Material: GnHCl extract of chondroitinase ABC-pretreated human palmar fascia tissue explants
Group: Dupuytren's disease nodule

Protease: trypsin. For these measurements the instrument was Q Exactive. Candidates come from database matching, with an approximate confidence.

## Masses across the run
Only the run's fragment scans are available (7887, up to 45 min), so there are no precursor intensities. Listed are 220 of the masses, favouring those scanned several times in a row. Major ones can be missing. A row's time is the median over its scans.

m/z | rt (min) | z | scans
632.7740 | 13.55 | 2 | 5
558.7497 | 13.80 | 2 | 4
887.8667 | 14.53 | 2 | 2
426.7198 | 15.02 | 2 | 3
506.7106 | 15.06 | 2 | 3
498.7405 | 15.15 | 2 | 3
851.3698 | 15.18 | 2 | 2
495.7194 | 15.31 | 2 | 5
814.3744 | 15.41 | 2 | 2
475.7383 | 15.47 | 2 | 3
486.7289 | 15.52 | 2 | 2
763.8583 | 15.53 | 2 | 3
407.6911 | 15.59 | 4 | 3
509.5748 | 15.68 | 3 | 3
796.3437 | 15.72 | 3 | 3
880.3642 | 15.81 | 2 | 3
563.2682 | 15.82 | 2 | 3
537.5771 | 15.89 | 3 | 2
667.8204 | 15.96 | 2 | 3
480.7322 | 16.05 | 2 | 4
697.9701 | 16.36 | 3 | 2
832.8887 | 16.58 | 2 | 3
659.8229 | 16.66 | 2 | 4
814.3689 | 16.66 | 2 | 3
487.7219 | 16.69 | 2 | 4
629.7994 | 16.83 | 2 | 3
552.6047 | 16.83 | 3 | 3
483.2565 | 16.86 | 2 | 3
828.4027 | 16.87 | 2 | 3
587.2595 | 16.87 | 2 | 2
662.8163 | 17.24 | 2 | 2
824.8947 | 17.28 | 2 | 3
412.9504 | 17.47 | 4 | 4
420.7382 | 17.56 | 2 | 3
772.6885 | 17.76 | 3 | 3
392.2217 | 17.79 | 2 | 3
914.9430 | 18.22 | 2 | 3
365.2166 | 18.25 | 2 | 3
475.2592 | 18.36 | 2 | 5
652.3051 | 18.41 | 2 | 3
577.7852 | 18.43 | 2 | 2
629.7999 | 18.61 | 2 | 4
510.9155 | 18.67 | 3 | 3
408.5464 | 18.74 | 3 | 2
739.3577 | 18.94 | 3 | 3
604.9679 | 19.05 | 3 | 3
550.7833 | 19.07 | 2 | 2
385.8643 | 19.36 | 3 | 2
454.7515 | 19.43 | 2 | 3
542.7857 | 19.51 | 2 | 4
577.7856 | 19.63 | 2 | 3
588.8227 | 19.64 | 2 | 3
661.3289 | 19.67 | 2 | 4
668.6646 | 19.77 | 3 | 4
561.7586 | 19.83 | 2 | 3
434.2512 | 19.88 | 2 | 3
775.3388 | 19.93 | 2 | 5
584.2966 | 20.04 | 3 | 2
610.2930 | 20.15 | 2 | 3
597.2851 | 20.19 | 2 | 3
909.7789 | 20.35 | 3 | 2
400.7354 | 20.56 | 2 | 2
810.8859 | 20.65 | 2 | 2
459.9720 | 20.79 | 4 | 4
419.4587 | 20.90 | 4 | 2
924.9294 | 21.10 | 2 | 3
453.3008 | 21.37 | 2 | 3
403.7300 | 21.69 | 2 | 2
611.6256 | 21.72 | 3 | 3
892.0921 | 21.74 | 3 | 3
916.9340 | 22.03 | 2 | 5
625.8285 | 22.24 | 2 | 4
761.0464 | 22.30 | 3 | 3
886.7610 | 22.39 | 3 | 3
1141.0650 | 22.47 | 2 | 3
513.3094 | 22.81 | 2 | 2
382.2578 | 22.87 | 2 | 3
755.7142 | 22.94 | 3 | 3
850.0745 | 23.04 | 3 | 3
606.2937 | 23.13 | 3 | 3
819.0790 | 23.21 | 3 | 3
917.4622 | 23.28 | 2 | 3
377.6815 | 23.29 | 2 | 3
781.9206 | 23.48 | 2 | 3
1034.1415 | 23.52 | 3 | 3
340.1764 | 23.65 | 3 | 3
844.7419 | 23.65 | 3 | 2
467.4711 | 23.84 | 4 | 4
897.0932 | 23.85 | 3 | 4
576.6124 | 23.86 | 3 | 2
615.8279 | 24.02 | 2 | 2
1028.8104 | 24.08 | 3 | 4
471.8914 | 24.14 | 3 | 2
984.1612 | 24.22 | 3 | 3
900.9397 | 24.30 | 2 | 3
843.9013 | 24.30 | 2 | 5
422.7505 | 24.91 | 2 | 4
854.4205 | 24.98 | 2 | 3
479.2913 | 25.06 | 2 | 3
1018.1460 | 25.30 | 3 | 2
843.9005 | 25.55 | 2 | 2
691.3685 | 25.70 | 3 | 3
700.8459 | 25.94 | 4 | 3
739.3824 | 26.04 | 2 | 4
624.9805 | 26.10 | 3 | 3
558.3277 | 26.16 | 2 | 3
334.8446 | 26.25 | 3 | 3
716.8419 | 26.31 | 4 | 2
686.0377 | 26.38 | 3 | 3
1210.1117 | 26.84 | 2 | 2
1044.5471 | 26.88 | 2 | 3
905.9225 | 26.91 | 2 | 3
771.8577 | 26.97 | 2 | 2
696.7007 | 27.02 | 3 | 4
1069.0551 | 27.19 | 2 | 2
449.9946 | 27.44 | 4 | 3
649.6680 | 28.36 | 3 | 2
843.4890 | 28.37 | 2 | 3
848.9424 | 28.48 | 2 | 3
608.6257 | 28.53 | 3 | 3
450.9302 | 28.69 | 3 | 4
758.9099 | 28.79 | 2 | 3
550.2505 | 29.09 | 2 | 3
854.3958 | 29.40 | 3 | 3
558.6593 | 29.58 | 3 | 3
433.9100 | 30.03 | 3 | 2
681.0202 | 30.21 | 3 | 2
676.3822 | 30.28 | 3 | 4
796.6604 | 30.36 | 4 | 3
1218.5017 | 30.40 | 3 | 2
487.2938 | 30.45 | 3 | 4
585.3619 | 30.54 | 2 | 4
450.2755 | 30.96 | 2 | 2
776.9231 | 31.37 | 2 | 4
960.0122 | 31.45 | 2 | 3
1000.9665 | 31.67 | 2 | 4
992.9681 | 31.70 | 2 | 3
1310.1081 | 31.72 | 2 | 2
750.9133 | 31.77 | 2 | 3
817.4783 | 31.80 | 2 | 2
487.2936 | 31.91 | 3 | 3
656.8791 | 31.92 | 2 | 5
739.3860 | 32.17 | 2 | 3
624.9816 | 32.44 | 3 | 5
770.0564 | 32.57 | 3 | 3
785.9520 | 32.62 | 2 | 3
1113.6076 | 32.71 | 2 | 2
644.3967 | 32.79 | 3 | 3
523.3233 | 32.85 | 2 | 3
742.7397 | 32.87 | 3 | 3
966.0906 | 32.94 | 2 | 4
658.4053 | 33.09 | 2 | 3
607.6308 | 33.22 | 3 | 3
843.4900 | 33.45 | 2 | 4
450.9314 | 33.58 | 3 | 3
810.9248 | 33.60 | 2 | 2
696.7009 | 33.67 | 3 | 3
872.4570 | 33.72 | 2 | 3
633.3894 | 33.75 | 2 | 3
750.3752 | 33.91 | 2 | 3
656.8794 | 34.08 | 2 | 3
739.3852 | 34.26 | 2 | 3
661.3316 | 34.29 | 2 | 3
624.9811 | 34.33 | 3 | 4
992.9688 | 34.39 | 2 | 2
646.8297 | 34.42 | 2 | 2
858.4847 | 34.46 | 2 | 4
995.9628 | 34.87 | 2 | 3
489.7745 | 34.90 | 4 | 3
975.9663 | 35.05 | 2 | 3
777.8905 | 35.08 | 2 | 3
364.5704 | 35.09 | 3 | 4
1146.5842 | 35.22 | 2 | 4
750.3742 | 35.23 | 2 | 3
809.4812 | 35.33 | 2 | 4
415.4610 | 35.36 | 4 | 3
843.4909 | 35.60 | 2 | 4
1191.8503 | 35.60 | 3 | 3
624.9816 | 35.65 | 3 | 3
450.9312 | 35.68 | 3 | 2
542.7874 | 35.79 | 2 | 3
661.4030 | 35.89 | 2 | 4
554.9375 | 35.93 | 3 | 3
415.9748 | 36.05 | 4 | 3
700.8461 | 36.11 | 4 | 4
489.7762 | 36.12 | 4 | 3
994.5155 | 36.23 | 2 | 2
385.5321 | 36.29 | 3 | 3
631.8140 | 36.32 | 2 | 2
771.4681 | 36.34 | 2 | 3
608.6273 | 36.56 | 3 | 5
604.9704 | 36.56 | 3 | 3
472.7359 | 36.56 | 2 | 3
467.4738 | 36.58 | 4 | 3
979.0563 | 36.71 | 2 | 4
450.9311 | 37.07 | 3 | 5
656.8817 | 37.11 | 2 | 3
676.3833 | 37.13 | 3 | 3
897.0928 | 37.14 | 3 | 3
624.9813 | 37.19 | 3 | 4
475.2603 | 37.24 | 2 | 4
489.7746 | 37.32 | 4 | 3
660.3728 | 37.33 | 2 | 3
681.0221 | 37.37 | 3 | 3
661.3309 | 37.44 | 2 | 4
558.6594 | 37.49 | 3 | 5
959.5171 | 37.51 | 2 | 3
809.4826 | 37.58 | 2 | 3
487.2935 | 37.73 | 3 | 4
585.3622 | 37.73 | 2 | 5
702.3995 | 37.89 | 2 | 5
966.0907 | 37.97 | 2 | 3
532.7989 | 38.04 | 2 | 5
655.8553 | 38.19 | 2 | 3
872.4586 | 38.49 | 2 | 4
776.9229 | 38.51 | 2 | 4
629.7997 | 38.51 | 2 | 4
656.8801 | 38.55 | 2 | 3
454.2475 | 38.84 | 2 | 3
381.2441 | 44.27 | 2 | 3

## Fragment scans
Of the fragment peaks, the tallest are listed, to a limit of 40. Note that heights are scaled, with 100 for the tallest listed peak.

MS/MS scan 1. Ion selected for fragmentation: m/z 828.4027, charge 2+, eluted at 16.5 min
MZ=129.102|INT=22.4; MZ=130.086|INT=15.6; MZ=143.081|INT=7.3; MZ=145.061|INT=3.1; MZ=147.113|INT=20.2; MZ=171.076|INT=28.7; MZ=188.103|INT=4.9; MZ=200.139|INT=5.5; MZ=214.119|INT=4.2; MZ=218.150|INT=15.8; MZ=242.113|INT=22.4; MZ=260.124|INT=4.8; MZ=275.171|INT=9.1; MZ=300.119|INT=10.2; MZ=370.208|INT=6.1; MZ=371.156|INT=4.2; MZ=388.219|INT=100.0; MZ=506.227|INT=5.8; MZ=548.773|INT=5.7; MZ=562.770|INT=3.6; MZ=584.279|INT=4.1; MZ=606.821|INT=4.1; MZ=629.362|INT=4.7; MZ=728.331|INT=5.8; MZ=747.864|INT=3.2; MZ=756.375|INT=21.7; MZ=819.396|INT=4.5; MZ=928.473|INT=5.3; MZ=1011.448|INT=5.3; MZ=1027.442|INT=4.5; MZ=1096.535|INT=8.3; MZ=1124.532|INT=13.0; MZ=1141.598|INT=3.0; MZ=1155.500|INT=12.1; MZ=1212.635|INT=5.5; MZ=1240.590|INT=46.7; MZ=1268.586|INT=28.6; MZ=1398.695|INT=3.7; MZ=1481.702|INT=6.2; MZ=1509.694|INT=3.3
Peak identities:
147.113: y1+
218.150: y2+
275.171: y3+
388.219: y4+
629.362: y7+
928.473: y10+
1141.598: y12+
1212.635: y13+
606.821: y13++
1398.695: y15+
756.375: y16++
145.061: b2+
728.331: b8+
1027.442: b11+
1155.500: b13+
1268.586: b14+
1509.694: b17+
129.102: y1-H2O+
130.086: y1-NH3+
200.139: y2-H2O+
370.208: y4-H2O+
747.864: y16-NH3++
1240.590: a14+
1481.702: a17+
819.396: parent-H2O++
143.081: int P[+15.9949]G-CO
171.076: int P[+15.9949]G
242.113: int P[+15.9949]GA
300.119: int P[+15.9949]GE
371.156: int P[+15.9949]GEA
584.279: int P[+15.9949]GEAGR
Best match: GSP[+15.9949]GEAGRP[+15.9949]GEAGLP[+15.9949]GAK
Probability: 0.75
Close rivals: none
Source protein: Collagen alpha-1(I) chain (COL1A1, P02452), if the peptide is right

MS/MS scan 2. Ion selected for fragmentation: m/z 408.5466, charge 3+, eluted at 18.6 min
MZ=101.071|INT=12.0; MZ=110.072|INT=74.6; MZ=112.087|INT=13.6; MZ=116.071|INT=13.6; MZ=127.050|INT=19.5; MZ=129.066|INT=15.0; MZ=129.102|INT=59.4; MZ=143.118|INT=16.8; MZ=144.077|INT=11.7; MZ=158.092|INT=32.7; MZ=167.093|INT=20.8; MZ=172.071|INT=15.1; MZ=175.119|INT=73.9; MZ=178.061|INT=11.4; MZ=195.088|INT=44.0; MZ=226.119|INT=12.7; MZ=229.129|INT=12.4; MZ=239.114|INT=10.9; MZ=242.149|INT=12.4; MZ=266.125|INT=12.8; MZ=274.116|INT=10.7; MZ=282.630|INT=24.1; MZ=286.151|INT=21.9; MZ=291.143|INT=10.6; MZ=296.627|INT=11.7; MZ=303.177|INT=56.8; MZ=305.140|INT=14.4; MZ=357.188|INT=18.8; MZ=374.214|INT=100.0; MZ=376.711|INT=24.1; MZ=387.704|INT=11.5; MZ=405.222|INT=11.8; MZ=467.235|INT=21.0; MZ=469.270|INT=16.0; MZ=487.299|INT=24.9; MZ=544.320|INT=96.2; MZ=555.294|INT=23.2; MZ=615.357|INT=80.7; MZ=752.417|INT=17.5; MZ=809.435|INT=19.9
Peak identities:
175.119: y1+
303.177: y3+
374.214: y4+
487.299: y5+
544.320: y6+
615.357: y7+
752.417: y8+
376.711: y8++
809.435: y9+
405.222: y9++
469.270: y10++
555.294: y12++
172.071: b2+
305.140: b6++
158.092: y1-NH3+
229.129: y2-NH3+
286.151: y3-NH3+
357.188: y4-NH3+
296.627: b6-NH3++
144.077: a2+
101.071: int AG-CO
129.066: int AG
167.093: int GH-CO
195.088: int GH
242.149: int AGL
266.125: int GHA
110.072: Imm-H
112.087: Imm-R-NH3
Best match: NGDKGHAGLAGAR
Probability: 0.99
Close rivals: none
Source protein: Collagen alpha-2(I) chain (COL1A2, P08123)

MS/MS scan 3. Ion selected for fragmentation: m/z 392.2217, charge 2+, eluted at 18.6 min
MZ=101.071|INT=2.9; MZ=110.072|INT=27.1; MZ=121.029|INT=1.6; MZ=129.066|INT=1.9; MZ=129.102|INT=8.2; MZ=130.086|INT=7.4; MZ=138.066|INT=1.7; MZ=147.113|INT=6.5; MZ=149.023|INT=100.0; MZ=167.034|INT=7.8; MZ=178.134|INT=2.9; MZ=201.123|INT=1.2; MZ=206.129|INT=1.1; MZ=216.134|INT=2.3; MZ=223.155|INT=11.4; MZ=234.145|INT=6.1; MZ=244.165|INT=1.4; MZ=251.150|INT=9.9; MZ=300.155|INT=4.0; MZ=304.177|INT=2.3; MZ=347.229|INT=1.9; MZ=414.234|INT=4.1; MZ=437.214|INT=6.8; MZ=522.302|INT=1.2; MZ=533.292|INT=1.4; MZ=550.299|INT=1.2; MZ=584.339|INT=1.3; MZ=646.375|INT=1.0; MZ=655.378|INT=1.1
Peak identities:
147.113: y1+
234.145: y2+
347.229: y3+
533.292: y5+
646.375: y6+
251.150: b2+
437.214: b4+
550.299: b5+
129.102: y1-H2O+
130.086: y1-NH3+
216.134: y2-H2O+
304.177: b3-H2O+
223.155: a2+
522.302: a5+
300.155: int LAD
110.072: Imm-H
Best match: HLADLSK
Probability: 0.99
Close rivals: none
Source protein: Enolase 1 (ENO1, P00924, Saccharomyces cerevisiae), a common contaminant

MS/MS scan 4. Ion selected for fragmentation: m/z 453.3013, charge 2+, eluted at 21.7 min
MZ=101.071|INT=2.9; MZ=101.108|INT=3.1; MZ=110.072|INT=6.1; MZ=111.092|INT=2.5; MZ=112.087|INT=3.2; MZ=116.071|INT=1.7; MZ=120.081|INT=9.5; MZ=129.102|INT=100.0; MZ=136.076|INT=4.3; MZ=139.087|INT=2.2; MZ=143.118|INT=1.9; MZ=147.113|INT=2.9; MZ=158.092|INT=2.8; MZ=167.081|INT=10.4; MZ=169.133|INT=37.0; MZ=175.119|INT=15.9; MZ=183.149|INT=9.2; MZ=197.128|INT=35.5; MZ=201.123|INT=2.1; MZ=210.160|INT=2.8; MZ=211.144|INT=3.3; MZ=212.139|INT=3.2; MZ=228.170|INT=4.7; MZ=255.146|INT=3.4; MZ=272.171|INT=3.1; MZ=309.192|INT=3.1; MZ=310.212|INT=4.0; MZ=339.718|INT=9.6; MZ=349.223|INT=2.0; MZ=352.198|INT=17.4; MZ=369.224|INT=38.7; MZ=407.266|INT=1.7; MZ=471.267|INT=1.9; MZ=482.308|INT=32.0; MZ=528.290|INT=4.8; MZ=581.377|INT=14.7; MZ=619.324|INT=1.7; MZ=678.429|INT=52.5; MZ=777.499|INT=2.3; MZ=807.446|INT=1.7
Peak identities:
175.119: y1+
272.171: y2+
369.224: y3+
482.308: y4+
581.377: y5+
678.429: y6+
339.718: y6++
777.499: y7+
228.170: b2+
158.092: y1-NH3+
255.146: y2-NH3+
352.198: y3-NH3+
210.160: b2-H2O+
211.144: b2-NH3+
407.266: b4-NH3+
101.108: a1+
169.133: int VP-CO
197.128: int VP
310.212: int PVI
112.087: Imm-R-NH3
Best match: KVPVIPPR
Probability: 0.99
Close rivals: none
Source protein: Prolargin (PRELP, P51888)

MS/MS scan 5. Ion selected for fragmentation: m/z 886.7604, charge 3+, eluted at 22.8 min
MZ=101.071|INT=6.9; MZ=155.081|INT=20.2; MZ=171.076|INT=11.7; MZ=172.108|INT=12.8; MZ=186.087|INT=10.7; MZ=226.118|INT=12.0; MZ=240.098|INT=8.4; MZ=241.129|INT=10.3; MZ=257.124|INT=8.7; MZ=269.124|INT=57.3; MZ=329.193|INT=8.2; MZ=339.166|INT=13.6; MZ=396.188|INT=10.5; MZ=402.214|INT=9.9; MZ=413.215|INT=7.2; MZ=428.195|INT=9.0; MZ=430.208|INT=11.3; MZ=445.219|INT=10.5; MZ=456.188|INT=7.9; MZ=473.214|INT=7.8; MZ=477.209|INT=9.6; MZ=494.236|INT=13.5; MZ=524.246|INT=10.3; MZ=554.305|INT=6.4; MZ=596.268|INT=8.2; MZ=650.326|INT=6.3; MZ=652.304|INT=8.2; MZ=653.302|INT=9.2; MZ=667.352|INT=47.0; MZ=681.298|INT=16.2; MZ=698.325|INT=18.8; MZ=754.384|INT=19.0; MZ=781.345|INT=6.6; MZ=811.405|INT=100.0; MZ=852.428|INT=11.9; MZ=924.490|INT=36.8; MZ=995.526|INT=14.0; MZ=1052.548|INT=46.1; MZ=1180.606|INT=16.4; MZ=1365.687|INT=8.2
Peak identities:
329.193: y3+
554.305: y6+
667.352: y7+
754.384: y8+
811.405: y9+
924.490: y10+
995.526: y11+
1052.548: y12+
1180.606: y13+
1365.687: y15+
852.428: y19++
473.214: b5+
698.325: b8+
650.326: y7-NH3+
456.188: b5-NH3+
681.298: b8-NH3+
445.219: a5+
155.081: int PG
171.076: int P[+15.9949]G
186.087: int GQ
226.118: int PGA
257.124: int QQ
269.124: int PGN
339.166: int PGAP[+15.9949]
396.188: int PGAP[+15.9949]G
494.236: int PGNPGA
524.246: int P[+15.9949]GPAGQ
101.071: Imm-Q
Best match: GFPGNPGAP[+15.9949]GSP[+15.9949]GPAGQQGAIGSP[+15.9949]GPAGPR
Probability: 0.35
Close rivals: none
Source protein: Collagen alpha-1(III) chain (COL3A1, P02461), if the peptide is right

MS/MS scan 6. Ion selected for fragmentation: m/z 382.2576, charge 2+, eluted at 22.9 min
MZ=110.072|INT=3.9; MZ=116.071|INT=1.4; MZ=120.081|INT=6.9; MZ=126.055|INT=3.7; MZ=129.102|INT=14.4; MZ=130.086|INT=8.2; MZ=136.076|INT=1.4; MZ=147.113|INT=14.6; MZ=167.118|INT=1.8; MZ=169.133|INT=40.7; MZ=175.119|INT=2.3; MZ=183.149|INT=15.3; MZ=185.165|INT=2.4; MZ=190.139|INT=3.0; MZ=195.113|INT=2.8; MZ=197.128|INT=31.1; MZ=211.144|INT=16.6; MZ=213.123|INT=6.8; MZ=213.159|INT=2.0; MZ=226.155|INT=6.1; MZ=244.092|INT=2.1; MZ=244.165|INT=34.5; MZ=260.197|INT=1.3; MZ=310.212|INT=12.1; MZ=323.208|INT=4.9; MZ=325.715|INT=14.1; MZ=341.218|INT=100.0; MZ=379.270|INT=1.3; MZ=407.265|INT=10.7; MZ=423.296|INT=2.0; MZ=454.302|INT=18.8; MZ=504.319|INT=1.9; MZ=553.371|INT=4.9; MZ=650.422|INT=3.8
Peak identities:
147.113: y1+
244.165: y2+
341.218: y3+
454.302: y4+
553.371: y5+
650.422: y6+
325.715: y6++
211.144: b2+
310.212: b3+
423.296: b4+
129.102: y1-H2O+
130.086: y1-NH3+
226.155: y2-H2O+
323.208: y3-H2O+
183.149: a2+
167.118: int PP-CO
169.133: int PV-CO
185.165: int VL-CO
195.113: int PP
197.128: int PV
213.159: int VL
407.265: int PVLP
504.319: int PVLPP
Best match: LPVLPPK
Probability: 0.99
Close rivals: none
Source protein: Mimecan (OGN, P20774)

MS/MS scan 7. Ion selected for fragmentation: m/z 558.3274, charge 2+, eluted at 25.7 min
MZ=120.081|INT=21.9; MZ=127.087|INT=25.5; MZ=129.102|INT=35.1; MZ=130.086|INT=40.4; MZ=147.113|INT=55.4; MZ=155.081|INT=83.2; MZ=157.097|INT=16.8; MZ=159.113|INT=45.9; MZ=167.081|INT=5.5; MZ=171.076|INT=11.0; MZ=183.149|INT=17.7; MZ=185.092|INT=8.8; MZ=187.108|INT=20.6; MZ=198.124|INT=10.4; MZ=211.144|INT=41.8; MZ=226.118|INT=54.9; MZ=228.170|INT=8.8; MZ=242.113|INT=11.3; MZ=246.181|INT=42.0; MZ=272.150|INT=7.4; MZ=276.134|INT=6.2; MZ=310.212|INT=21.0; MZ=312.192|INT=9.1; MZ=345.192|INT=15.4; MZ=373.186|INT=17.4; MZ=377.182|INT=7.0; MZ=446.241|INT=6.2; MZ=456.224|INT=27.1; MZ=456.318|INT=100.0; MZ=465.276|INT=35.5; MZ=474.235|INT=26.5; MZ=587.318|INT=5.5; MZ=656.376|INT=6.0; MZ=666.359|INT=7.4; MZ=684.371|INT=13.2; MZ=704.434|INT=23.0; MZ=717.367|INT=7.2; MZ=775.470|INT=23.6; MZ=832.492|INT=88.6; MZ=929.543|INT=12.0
Peak identities:
147.113: y1+
246.181: y2+
456.318: y4+
704.434: y6+
775.470: y7+
832.492: y8+
929.543: y9+
465.276: y9++
187.108: b2+
129.102: y1-H2O+
130.086: y1-NH3+
228.170: y2-H2O+
159.113: a2+
127.087: int PG-CO
155.081: int PG
157.097: int SP-CO
167.081: int SP-H2O
183.149: int PL-CO
185.092: int SP
211.144: int PL
226.118: int PGA
242.113: int SPG
276.134: int GAF
310.212: int PLV
312.192: int TPL
373.186: int PGAF
377.182: int GAFT
474.235: int PGAFT
120.081: Imm-F
Best match: VSPGAFTPLVK
Probability: 0.99
Close rivals: none
Source protein: Decorin (DCN, P07585)

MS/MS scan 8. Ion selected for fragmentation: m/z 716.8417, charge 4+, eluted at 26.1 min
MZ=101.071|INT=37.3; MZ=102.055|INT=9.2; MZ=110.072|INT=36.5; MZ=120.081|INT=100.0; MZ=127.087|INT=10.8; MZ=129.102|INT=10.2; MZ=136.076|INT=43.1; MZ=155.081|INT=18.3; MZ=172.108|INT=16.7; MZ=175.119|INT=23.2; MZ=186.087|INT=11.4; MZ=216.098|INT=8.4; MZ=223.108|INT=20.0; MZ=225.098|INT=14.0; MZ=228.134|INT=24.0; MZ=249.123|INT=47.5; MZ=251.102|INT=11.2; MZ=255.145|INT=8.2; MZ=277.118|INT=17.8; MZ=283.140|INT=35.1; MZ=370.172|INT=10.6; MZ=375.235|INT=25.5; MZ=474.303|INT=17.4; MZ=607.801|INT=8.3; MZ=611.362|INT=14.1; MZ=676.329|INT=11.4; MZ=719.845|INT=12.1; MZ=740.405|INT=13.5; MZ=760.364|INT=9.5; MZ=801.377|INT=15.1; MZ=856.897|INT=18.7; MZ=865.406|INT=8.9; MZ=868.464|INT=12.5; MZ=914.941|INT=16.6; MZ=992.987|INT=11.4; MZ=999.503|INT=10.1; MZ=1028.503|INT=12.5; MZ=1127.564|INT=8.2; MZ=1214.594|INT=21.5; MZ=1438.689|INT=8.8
Peak identities:
175.119: y1+
375.235: y3+
474.303: y4+
611.362: y5+
740.405: y6+
868.464: y7+
999.503: y8+
1127.564: y9+
1214.594: y10+
607.801: y10++
676.329: y11++
1438.689: y12+
719.845: y12++
801.377: y13++
865.406: y14++
914.941: y15++
992.987: y17++
1028.503: y18++
277.118: b2+
856.897: y14-NH3++
249.123: a2+
127.087: int PG-CO
155.081: int PG
186.087: int GQ
216.098: int QS
223.108: int SY-CO
225.098: int SH
228.134: int VQ
251.102: int SY
283.140: int PGQ
370.172: int PGQS
101.071: Imm-Q
102.055: Imm-E
110.072: Imm-H
120.081: Imm-F
136.076: Imm-Y
Best match: FEPGQSYAGVVQYSHSQMQEHVSLR
Probability: 0.99
Close rivals: none
Source protein: Collagen alpha-1(VI) chain (COL6A1, P12109)

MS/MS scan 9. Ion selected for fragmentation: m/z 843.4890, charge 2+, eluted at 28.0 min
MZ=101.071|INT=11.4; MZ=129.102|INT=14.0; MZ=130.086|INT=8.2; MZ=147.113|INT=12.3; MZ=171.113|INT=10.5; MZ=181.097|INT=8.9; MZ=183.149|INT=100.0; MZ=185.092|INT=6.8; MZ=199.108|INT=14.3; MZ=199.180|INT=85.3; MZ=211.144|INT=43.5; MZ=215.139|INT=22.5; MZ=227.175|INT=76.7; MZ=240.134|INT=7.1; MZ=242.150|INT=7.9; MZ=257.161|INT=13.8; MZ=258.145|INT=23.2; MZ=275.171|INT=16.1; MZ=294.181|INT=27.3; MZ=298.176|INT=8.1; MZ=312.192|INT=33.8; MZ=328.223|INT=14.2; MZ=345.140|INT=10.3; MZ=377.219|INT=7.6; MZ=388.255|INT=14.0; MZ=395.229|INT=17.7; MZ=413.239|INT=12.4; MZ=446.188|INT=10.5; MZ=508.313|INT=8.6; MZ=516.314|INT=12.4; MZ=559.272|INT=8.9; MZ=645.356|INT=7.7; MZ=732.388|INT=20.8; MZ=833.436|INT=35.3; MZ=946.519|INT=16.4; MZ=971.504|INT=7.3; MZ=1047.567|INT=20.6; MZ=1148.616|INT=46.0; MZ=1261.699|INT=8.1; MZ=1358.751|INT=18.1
Peak identities:
147.113: y1+
275.171: y2+
388.255: y3+
516.314: y4+
645.356: y5+
732.388: y6+
833.436: y7+
946.519: y8+
1047.567: y9+
1148.616: y10+
1261.699: y11+
1358.751: y12+
227.175: b2+
328.223: b3+
129.102: y1-H2O+
130.086: y1-NH3+
257.161: y2-H2O+
258.145: y2-NH3+
199.180: a2+
171.113: int TP-CO
181.097: int TP-H2O
183.149: int PI-CO
199.108: int TP
211.144: int PI
215.139: int LT
242.150: int QI
294.181: int LTP-H2O
312.192: int LTP
345.140: int SEQ
413.239: int TPIT
446.188: int TSEQ
101.071: Imm-Q
Best match: LLTPITTLTSEQIQK
Probability: 0.99
Close rivals: none
Source protein: Collagen alpha-3(VI) chain (COL6A3, P12111)

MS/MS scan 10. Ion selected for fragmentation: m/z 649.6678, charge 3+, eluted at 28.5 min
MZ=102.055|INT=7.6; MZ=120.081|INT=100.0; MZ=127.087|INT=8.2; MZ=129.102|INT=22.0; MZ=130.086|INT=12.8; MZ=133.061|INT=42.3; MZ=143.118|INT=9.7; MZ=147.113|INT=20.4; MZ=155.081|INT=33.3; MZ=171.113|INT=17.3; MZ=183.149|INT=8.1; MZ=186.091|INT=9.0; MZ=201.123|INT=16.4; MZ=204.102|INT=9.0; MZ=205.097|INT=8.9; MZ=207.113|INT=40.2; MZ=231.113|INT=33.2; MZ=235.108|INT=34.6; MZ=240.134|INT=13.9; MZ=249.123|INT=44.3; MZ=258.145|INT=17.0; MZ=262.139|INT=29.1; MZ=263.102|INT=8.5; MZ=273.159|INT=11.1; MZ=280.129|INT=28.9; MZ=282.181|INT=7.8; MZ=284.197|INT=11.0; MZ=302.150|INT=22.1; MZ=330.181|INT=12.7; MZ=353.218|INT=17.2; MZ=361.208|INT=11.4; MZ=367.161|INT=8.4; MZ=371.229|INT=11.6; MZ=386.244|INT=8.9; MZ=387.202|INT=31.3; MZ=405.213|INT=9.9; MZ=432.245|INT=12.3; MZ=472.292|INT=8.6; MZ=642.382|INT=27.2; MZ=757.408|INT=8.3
Peak identities:
147.113: y1+
262.139: y2+
361.208: y3+
432.245: y4+
642.382: y6+
757.408: y7+
129.102: y1-H2O+
130.086: y1-NH3+
102.055: a1+
249.123: a2+
282.181: int PLA
284.197: int LAV
302.150: int FPG
120.081: Imm-F
Best match: EFPGFLENQKDPLAVDK
Probability: 0.90
Close rivals: none
Source protein: Protein S100-A10 (S100A10, P60903)

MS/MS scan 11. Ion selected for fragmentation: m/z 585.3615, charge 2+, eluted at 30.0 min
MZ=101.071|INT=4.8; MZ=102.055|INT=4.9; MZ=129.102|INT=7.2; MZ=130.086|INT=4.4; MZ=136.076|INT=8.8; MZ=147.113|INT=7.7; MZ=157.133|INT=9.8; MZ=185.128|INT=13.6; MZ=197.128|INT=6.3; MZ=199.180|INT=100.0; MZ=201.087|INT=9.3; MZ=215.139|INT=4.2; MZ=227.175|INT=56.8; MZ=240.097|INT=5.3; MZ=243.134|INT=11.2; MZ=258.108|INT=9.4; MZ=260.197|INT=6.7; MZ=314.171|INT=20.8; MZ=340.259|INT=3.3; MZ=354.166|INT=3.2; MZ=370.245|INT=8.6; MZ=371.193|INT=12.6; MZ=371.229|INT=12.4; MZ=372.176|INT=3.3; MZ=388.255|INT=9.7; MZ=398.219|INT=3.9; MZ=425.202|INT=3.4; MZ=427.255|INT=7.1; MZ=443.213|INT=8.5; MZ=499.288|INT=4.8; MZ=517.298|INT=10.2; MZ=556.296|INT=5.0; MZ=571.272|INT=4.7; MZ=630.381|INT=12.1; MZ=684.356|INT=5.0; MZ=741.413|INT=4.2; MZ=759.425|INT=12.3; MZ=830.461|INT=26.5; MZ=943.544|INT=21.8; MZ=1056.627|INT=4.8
Peak identities:
147.113: y1+
260.197: y2+
388.255: y3+
517.298: y4+
630.381: y5+
759.425: y6+
830.461: y7+
943.544: y8+
1056.627: y9+
227.175: b2+
340.259: b3+
129.102: y1-H2O+
130.086: y1-NH3+
370.245: y3-H2O+
371.229: y3-NH3+
499.288: y4-H2O+
741.413: y6-H2O+
199.180: a2+
157.133: int LA-CO
185.128: int LA
201.087: int AE
215.139: int EL-CO
240.097: int EQ-H2O
243.134: int EL
258.108: int EQ
314.171: int LAE
354.166: int ELE-H2O
371.193: int LEQ
372.176: int ELE
427.255: int LLAE
443.213: int AELE
101.071: Imm-Q
102.055: Imm-E
Best match: ILLAELEQLK
Probability: 0.99
Close rivals: none
Source protein: Vimentin (VIM, P08670)

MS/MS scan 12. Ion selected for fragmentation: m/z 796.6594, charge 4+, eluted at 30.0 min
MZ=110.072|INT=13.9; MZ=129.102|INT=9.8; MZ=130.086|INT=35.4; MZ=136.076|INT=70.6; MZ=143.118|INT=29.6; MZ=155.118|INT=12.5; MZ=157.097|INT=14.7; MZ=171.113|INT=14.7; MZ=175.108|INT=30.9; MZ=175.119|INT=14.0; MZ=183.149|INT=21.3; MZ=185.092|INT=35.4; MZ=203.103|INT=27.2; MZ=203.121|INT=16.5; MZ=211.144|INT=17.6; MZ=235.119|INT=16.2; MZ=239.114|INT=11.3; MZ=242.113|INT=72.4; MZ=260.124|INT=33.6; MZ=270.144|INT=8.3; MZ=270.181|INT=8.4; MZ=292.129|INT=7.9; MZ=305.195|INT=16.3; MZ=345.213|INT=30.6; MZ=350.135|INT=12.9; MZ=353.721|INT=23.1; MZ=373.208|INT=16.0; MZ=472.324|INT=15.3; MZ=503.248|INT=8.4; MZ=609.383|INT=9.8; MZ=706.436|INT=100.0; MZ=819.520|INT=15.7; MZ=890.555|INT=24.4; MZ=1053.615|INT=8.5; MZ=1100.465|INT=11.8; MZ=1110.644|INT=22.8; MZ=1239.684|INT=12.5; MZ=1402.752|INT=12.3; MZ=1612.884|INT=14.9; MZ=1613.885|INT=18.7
Peak identities:
175.119: y1+
472.324: y4+
609.383: y5+
305.195: y5++
706.436: y6+
353.721: y6++
819.520: y7+
890.555: y8+
1053.615: y9+
1110.644: y10+
1239.684: y11+
1402.752: y12+
1612.884: y14+
203.103: b2+
260.124: b3+
373.208: b4+
185.092: b2-H2O+
242.113: b3-H2O+
175.108: a2+
345.213: a4+
129.102: int GV-CO
143.118: int GI-CO
157.097: int GV
171.113: int GI
183.149: int PI-CO
211.144: int PI
235.119: int PH
239.114: int TH
270.181: int GIV
292.129: int GYA
350.135: int YEG
503.248: int PIYE
110.072: Imm-H
136.076: Imm-Y
1613.885: y14+ M+1
Best match: TTGIVMDSGDGVTHTVPIYEGYALPHAILR
Probability: 0.90
Close rivals: none
Source protein: Actin, cytoplasmic 2 (ACTG1, P63261) (or a close relative)

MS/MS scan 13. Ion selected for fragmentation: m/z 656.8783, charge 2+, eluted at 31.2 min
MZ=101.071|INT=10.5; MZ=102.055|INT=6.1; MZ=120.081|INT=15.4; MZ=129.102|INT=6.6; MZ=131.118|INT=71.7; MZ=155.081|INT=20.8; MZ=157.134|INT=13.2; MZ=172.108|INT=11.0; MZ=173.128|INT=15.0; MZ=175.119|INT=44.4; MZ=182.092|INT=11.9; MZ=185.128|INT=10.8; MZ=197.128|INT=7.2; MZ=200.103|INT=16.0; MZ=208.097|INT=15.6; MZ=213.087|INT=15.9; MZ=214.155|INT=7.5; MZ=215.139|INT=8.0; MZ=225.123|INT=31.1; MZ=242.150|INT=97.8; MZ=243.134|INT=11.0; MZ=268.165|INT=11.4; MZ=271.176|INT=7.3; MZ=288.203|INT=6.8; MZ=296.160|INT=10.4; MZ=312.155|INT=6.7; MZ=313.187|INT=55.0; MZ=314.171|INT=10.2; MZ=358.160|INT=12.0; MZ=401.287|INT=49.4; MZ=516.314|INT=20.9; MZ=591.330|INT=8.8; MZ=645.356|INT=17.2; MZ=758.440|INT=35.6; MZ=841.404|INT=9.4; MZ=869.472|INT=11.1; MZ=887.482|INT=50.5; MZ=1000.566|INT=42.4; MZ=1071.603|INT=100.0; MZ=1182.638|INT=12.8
Peak identities:
175.119: y1+
288.203: y2+
401.287: y3+
516.314: y4+
645.356: y5+
758.440: y6+
887.482: y7+
1000.566: y8+
1071.603: y9+
242.150: b2+
313.187: b3+
271.176: y2-NH3+
869.472: y7-H2O+
1182.638: y10-NH3+
591.330: y10-H2O++
225.123: b2-NH3+
296.160: b3-NH3+
214.155: a2+
157.134: int AI-CO
172.108: int QA-CO
185.128: int AI
200.103: int QA
215.139: int IE-CO
243.134: int IE
314.171: int AIE
358.160: int LED
101.071: Imm-Q
102.055: Imm-E
Best match: IQAIELEDLLR
Probability: 0.99
Close rivals: none
Source protein: Biglycan (BGN, P21810)

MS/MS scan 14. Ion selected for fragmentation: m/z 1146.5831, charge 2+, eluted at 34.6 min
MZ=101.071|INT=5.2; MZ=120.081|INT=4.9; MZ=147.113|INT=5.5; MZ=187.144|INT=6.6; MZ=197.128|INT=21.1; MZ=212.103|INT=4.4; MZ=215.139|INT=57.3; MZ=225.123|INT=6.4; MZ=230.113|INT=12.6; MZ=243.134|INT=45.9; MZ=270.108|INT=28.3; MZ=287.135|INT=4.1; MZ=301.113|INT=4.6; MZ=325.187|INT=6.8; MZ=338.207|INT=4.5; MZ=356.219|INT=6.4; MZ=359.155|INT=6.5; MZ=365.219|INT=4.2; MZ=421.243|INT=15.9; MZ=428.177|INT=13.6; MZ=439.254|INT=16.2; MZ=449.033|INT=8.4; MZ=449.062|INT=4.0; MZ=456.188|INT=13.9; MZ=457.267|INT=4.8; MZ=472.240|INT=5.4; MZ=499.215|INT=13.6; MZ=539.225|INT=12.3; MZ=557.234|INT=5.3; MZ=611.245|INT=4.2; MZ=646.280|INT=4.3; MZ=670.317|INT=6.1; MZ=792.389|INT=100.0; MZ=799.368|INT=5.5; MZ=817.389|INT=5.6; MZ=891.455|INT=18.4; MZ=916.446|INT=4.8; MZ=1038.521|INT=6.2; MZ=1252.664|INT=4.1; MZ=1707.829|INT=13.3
Peak identities:
147.113: y1+
365.219: y3+
792.389: y7+
891.455: y8+
1038.521: y9+
1252.664: y11+
1707.829: y15+
243.134: b2+
356.219: b3+
457.267: b4+
225.123: b2-H2O+
338.207: b3-H2O+
439.254: b4-H2O+
215.139: a2+
197.128: int VP
212.103: int TQ-H2O
230.113: int TQ
270.108: int PGD
301.113: int NDA
428.177: int PTND
456.188: int PGDW
499.215: int PTNDA
557.234: int PGDWT
646.280: int PTNDAF
670.317: int PGDWTL
101.071: Imm-Q
120.081: Imm-F
Best match: ELLTQPGDWTLFVPTNDAFK
Probability: 0.99
Close rivals: none
Source protein: Periostin (POSTN, Q15063)

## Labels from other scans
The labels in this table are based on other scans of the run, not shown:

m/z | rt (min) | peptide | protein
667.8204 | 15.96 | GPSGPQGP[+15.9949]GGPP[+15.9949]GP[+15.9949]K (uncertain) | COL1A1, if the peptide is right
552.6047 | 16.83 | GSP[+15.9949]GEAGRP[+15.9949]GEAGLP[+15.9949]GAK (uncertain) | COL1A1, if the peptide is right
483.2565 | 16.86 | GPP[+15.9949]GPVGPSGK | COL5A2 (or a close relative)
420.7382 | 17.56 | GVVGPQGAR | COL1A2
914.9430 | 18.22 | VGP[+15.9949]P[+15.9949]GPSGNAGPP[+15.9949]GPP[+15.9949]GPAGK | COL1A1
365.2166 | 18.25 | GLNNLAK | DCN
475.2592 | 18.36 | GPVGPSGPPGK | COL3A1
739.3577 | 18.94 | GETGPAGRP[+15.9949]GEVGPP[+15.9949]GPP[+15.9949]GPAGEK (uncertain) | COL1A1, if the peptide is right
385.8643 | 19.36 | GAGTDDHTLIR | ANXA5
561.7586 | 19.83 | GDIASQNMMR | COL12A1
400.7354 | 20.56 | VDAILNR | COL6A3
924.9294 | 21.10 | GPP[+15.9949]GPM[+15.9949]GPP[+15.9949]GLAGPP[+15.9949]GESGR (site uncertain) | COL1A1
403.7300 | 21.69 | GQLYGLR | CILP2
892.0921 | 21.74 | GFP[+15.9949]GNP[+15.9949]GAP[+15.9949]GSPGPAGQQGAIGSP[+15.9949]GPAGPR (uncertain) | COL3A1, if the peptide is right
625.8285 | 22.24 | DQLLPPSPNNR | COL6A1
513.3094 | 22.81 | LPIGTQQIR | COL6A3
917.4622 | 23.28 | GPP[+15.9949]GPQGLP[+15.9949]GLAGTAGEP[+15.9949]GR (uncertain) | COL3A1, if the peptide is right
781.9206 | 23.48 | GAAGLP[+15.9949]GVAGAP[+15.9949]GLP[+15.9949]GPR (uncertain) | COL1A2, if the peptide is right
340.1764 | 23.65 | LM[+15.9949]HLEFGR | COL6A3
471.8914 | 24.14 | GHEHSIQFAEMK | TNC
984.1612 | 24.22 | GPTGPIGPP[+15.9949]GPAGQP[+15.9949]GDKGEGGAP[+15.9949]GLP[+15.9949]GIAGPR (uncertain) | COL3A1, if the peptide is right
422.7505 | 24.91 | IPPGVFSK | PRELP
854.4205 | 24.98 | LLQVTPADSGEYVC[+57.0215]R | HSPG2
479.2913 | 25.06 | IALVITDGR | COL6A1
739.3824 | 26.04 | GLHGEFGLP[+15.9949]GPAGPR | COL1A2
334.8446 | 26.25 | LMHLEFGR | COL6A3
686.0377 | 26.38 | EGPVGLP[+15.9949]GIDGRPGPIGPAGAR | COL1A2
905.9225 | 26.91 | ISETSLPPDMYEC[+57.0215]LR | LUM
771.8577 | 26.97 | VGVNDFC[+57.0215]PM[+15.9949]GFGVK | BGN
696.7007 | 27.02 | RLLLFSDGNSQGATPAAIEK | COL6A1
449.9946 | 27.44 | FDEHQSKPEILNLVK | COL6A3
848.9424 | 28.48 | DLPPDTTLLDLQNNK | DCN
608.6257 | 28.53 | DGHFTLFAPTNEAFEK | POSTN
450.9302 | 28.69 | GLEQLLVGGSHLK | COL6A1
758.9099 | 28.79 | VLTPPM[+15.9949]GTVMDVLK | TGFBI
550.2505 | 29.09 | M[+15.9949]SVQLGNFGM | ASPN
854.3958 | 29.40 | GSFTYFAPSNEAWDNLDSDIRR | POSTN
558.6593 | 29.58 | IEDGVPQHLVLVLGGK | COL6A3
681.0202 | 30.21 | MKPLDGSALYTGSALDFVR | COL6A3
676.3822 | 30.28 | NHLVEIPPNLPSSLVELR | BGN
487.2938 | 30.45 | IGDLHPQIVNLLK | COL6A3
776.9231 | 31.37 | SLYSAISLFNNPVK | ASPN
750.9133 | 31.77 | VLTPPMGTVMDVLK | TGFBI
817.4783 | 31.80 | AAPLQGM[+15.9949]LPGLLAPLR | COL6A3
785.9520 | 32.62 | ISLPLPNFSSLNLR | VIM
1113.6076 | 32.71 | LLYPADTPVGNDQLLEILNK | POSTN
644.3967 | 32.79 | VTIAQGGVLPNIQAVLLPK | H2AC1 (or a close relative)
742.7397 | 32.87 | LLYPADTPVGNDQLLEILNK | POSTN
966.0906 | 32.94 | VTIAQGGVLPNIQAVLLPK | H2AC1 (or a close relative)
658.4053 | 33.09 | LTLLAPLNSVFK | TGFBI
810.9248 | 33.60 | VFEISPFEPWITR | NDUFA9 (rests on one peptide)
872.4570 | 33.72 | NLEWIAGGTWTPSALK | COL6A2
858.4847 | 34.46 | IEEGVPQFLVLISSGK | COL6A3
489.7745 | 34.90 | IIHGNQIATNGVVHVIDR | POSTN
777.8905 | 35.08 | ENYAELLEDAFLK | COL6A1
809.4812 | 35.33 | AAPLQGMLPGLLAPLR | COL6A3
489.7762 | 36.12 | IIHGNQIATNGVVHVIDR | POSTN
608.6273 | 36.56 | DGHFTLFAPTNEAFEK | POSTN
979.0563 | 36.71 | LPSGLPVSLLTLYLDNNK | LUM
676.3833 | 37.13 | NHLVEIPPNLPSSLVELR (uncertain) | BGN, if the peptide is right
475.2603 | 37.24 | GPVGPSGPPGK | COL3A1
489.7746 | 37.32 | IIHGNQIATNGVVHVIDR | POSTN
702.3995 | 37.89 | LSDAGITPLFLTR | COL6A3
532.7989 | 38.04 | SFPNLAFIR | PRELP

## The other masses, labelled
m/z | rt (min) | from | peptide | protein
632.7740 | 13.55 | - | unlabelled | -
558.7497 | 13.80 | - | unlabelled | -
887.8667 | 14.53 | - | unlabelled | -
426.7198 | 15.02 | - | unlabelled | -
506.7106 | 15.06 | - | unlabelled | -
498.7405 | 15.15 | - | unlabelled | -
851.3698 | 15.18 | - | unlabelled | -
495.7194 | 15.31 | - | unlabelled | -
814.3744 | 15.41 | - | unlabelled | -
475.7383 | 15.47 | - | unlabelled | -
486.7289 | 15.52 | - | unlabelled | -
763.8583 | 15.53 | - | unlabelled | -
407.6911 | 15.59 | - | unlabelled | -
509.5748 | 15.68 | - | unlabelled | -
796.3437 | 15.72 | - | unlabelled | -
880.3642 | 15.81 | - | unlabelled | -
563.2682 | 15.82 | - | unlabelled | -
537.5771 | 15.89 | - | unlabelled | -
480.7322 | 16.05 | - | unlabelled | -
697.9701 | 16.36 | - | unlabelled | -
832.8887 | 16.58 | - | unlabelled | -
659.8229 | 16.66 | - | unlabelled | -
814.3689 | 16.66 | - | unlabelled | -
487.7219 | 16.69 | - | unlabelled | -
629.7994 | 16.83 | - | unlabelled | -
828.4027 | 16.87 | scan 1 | GSP[+15.9949]GEAGRP[+15.9949]GEAGLP[+15.9949]GAK (uncertain) | COL1A1, if the peptide is right
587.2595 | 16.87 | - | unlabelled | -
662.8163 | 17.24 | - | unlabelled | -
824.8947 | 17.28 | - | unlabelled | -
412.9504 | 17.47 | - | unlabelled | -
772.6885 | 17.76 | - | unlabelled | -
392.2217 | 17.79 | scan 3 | HLADLSK | ENO1 of Saccharomyces cerevisiae, a contaminant
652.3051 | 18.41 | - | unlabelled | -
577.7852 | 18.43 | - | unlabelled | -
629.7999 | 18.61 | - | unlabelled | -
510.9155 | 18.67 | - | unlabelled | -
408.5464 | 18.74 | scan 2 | NGDKGHAGLAGAR | COL1A2
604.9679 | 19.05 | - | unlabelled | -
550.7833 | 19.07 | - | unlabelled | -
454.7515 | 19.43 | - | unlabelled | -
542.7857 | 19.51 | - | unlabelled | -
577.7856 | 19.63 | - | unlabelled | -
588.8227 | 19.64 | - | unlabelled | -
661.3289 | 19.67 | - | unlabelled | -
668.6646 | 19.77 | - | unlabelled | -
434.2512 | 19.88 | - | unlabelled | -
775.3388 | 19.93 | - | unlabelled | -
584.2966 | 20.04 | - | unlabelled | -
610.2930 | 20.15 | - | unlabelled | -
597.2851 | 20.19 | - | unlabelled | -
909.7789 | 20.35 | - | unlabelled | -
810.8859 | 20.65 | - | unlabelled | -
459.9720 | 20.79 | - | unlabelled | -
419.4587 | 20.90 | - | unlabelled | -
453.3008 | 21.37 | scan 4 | KVPVIPPR | PRELP
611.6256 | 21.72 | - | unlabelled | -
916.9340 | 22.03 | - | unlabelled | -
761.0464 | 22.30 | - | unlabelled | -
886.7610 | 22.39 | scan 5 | GFPGNPGAP[+15.9949]GSP[+15.9949]GPAGQQGAIGSP[+15.9949]GPAGPR (only a guess) | COL3A1, if the peptide is right
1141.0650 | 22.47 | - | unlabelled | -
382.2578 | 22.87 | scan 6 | LPVLPPK | OGN
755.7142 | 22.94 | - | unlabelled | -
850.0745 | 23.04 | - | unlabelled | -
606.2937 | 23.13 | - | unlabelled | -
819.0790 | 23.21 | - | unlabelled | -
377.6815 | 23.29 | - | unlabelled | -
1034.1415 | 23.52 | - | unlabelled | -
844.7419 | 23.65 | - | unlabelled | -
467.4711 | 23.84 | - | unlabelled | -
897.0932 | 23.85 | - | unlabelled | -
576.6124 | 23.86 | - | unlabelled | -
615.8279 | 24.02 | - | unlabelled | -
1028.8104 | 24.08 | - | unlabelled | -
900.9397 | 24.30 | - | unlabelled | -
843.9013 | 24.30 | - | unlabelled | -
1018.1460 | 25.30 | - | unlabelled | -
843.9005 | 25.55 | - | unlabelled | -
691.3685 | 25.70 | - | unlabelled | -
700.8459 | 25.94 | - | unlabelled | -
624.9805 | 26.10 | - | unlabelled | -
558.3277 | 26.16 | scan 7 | VSPGAFTPLVK | DCN
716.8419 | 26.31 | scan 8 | FEPGQSYAGVVQYSHSQMQEHVSLR | COL6A1
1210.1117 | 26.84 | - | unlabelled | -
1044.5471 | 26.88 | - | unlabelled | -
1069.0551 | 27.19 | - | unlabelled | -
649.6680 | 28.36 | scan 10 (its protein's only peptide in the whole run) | EFPGFLENQKDPLAVDK | S100A10 (rests on one peptide)
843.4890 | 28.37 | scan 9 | LLTPITTLTSEQIQK | COL6A3
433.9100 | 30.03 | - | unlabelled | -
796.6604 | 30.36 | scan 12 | TTGIVMDSGDGVTHTVPIYEGYALPHAILR | ACTG1 (or a close relative)
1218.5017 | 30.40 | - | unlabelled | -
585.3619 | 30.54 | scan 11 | ILLAELEQLK | VIM
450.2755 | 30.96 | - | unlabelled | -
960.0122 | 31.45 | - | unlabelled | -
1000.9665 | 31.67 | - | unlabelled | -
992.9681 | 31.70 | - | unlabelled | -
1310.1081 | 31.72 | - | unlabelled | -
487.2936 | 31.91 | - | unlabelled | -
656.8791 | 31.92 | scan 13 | IQAIELEDLLR | BGN
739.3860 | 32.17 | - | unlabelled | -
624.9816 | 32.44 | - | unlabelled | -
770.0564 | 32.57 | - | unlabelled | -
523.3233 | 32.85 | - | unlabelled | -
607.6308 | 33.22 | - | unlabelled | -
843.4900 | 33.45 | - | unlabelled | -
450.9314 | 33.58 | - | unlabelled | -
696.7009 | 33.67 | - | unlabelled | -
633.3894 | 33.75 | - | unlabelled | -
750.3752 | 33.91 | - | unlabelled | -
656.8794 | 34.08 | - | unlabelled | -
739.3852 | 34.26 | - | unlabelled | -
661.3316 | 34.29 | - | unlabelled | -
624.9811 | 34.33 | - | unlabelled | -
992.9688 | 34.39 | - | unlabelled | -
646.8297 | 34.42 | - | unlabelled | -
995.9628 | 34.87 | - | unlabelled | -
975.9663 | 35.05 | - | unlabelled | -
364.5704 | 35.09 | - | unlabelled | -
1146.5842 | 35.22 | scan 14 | ELLTQPGDWTLFVPTNDAFK | POSTN
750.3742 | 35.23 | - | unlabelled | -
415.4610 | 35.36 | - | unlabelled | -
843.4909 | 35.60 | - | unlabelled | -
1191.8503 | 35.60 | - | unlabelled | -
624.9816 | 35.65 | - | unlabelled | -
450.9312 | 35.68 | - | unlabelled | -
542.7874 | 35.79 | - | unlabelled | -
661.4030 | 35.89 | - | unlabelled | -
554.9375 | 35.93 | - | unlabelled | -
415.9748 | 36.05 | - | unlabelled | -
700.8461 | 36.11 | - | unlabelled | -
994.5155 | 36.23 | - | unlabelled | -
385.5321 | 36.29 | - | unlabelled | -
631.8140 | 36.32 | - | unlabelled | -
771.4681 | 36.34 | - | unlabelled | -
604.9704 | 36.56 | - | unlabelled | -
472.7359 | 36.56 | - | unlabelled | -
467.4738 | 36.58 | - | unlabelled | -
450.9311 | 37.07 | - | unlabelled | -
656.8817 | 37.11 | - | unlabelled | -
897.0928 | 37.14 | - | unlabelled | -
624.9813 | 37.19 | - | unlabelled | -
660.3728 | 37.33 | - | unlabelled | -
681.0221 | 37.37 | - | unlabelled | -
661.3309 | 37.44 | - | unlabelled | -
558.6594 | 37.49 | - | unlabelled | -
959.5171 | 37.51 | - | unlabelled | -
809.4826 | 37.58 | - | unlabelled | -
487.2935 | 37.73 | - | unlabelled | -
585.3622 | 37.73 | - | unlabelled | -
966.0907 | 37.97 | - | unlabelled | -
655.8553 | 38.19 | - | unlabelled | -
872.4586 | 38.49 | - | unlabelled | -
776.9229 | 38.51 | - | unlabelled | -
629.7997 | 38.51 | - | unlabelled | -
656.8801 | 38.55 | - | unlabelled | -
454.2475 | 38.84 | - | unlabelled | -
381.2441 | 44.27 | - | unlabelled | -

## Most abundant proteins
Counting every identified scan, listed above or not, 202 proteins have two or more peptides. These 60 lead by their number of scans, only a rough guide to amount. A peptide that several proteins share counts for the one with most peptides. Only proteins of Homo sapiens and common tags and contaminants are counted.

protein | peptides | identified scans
Collagen alpha-1(I) chain (COL1A1, P02452) | 50 | 248
Collagen alpha-3(VI) chain (COL6A3, P12111) | 122 | 229
Collagen alpha-2(I) chain (COL1A2, P08123) | 43 | 136
Collagen alpha-1(III) chain (COL3A1, P02461) | 40 | 102
Periostin (POSTN, Q15063) | 42 | 96
Collagen alpha-1(VI) chain (COL6A1, P12109) | 33 | 81
Actin, cytoplasmic 2 (ACTG1, P63261) | 27 | 77
Tenascin (TNC, P24821) | 56 | 76
Collagen alpha-1(XII) chain (COL12A1, Q99715) | 52 | 60
Collagen alpha-1(XIV) chain (COL14A1, Q05707) | 45 | 59
Collagen alpha-2(VI) chain (COL6A2, P12110) | 27 | 55
Fibrillin-1 (FBN1, P35555) | 46 | 54
Vimentin (VIM, P08670) | 31 | 48
Lumican (LUM, P51884) | 14 | 48
Prolargin (PRELP, P51888) | 16 | 44
Myosin-9 (MYH9, P35579) | 32 | 42
Transforming growth factor-beta-induced protein ig-h3 (TGFBI, Q15582) | 23 | 41
Fibronectin (FN1, P02751) | 36 | 39
Asporin (ASPN, Q9BXN1) | 19 | 37
Filamin-A (FLNA, P21333) | 35 | 36
Decorin (DCN, P07585) | 18 | 36
Biglycan (BGN, P21810) | 14 | 35
Histone H4 (H4C1, P62805) | 7 | 35
Tubulin beta chain (TUBB, P07437) | 21 | 31
Prelamin-A/C (LMNA, P02545) | 25 | 30
Histone H2B type 1-D (H2BC5, P58876) (or a close relative) | 6 | 23
Annexin A2 (ANXA2, P07355) | 18 | 21
Tubulin alpha-1A chain (TUBA1A, Q71U36) (or a close relative) | 13 | 21
Enolase 1 (ENO1, P00924, Saccharomyces cerevisiae), a common contaminant | 14 | 20
Basement membrane-specific heparan sulfate proteoglycan core protein (HSPG2, P98160) | 19 | 19
Gelsolin (GSN, P06396) | 16 | 17
Alpha-enolase (ENO1, P06733) | 13 | 17
Glyceraldehyde-3-phosphate dehydrogenase (GAPDH, P04406) | 12 | 17
Cartilage intermediate layer protein 2 (CILP2, Q8IUL8) | 14 | 15
Serpin H1 (SERPINH1, P50454) | 14 | 15
Keratin, type II cytoskeletal 1 (KRT1, P04264), a common contaminant | 14 | 15
ATP synthase F(1) complex subunit beta, mitochondrial (ATP5F1B, P06576) | 13 | 14
Elongation factor 1-alpha 1 (EEF1A1, P68104) (or a close relative) | 11 | 14
Tenascin-X (TNXB, P22105) | 13 | 13
Plectin (PLEC, Q15149) | 12 | 12
ATP synthase F(1) complex subunit alpha, mitochondrial (ATP5F1A, P25705) | 12 | 12
Pyruvate kinase PKM (PKM, P14618) | 12 | 12
Tropomyosin alpha-4 chain (TPM4, P67936) | 11 | 12
Collagen alpha-1(V) chain (COL5A1, P20908) | 9 | 12
Mimecan (OGN, P20774) | 9 | 12
Galectin-1 (LGALS1, P09382) | 8 | 12
Dermatopontin (DPT, Q07507) | 7 | 12
Annexin A1 (ANXA1, P04083) | 11 | 11
Annexin A6 (ANXA6, P08133) | 11 | 11
Annexin A5 (ANXA5, P08758) | 9 | 11
Fibromodulin (FMOD, Q06828) | 8 | 11
Collagen alpha-2(V) chain (COL5A2, P05997) | 10 | 10
Histone H3.3 (H3-3A, P84243) (or a close relative) | 5 | 10
Histone H2A type 1-A (H2AC1, Q96QV6) (or a close relative) | 4 | 10
Alpha-actinin-1 (ACTN1, P12814) | 9 | 9
Keratin, type I cytoskeletal 10 (KRT10, P13645), a common contaminant | 9 | 9
Transgelin-2 (TAGLN2, P37802) | 7 | 9
Cytoskeleton-associated protein 4 (CKAP4, Q07065) | 8 | 8
Fructose-bisphosphate aldolase A (ALDOA, P04075) | 8 | 8
Clathrin heavy chain 1 (CLTC, Q00610) | 8 | 8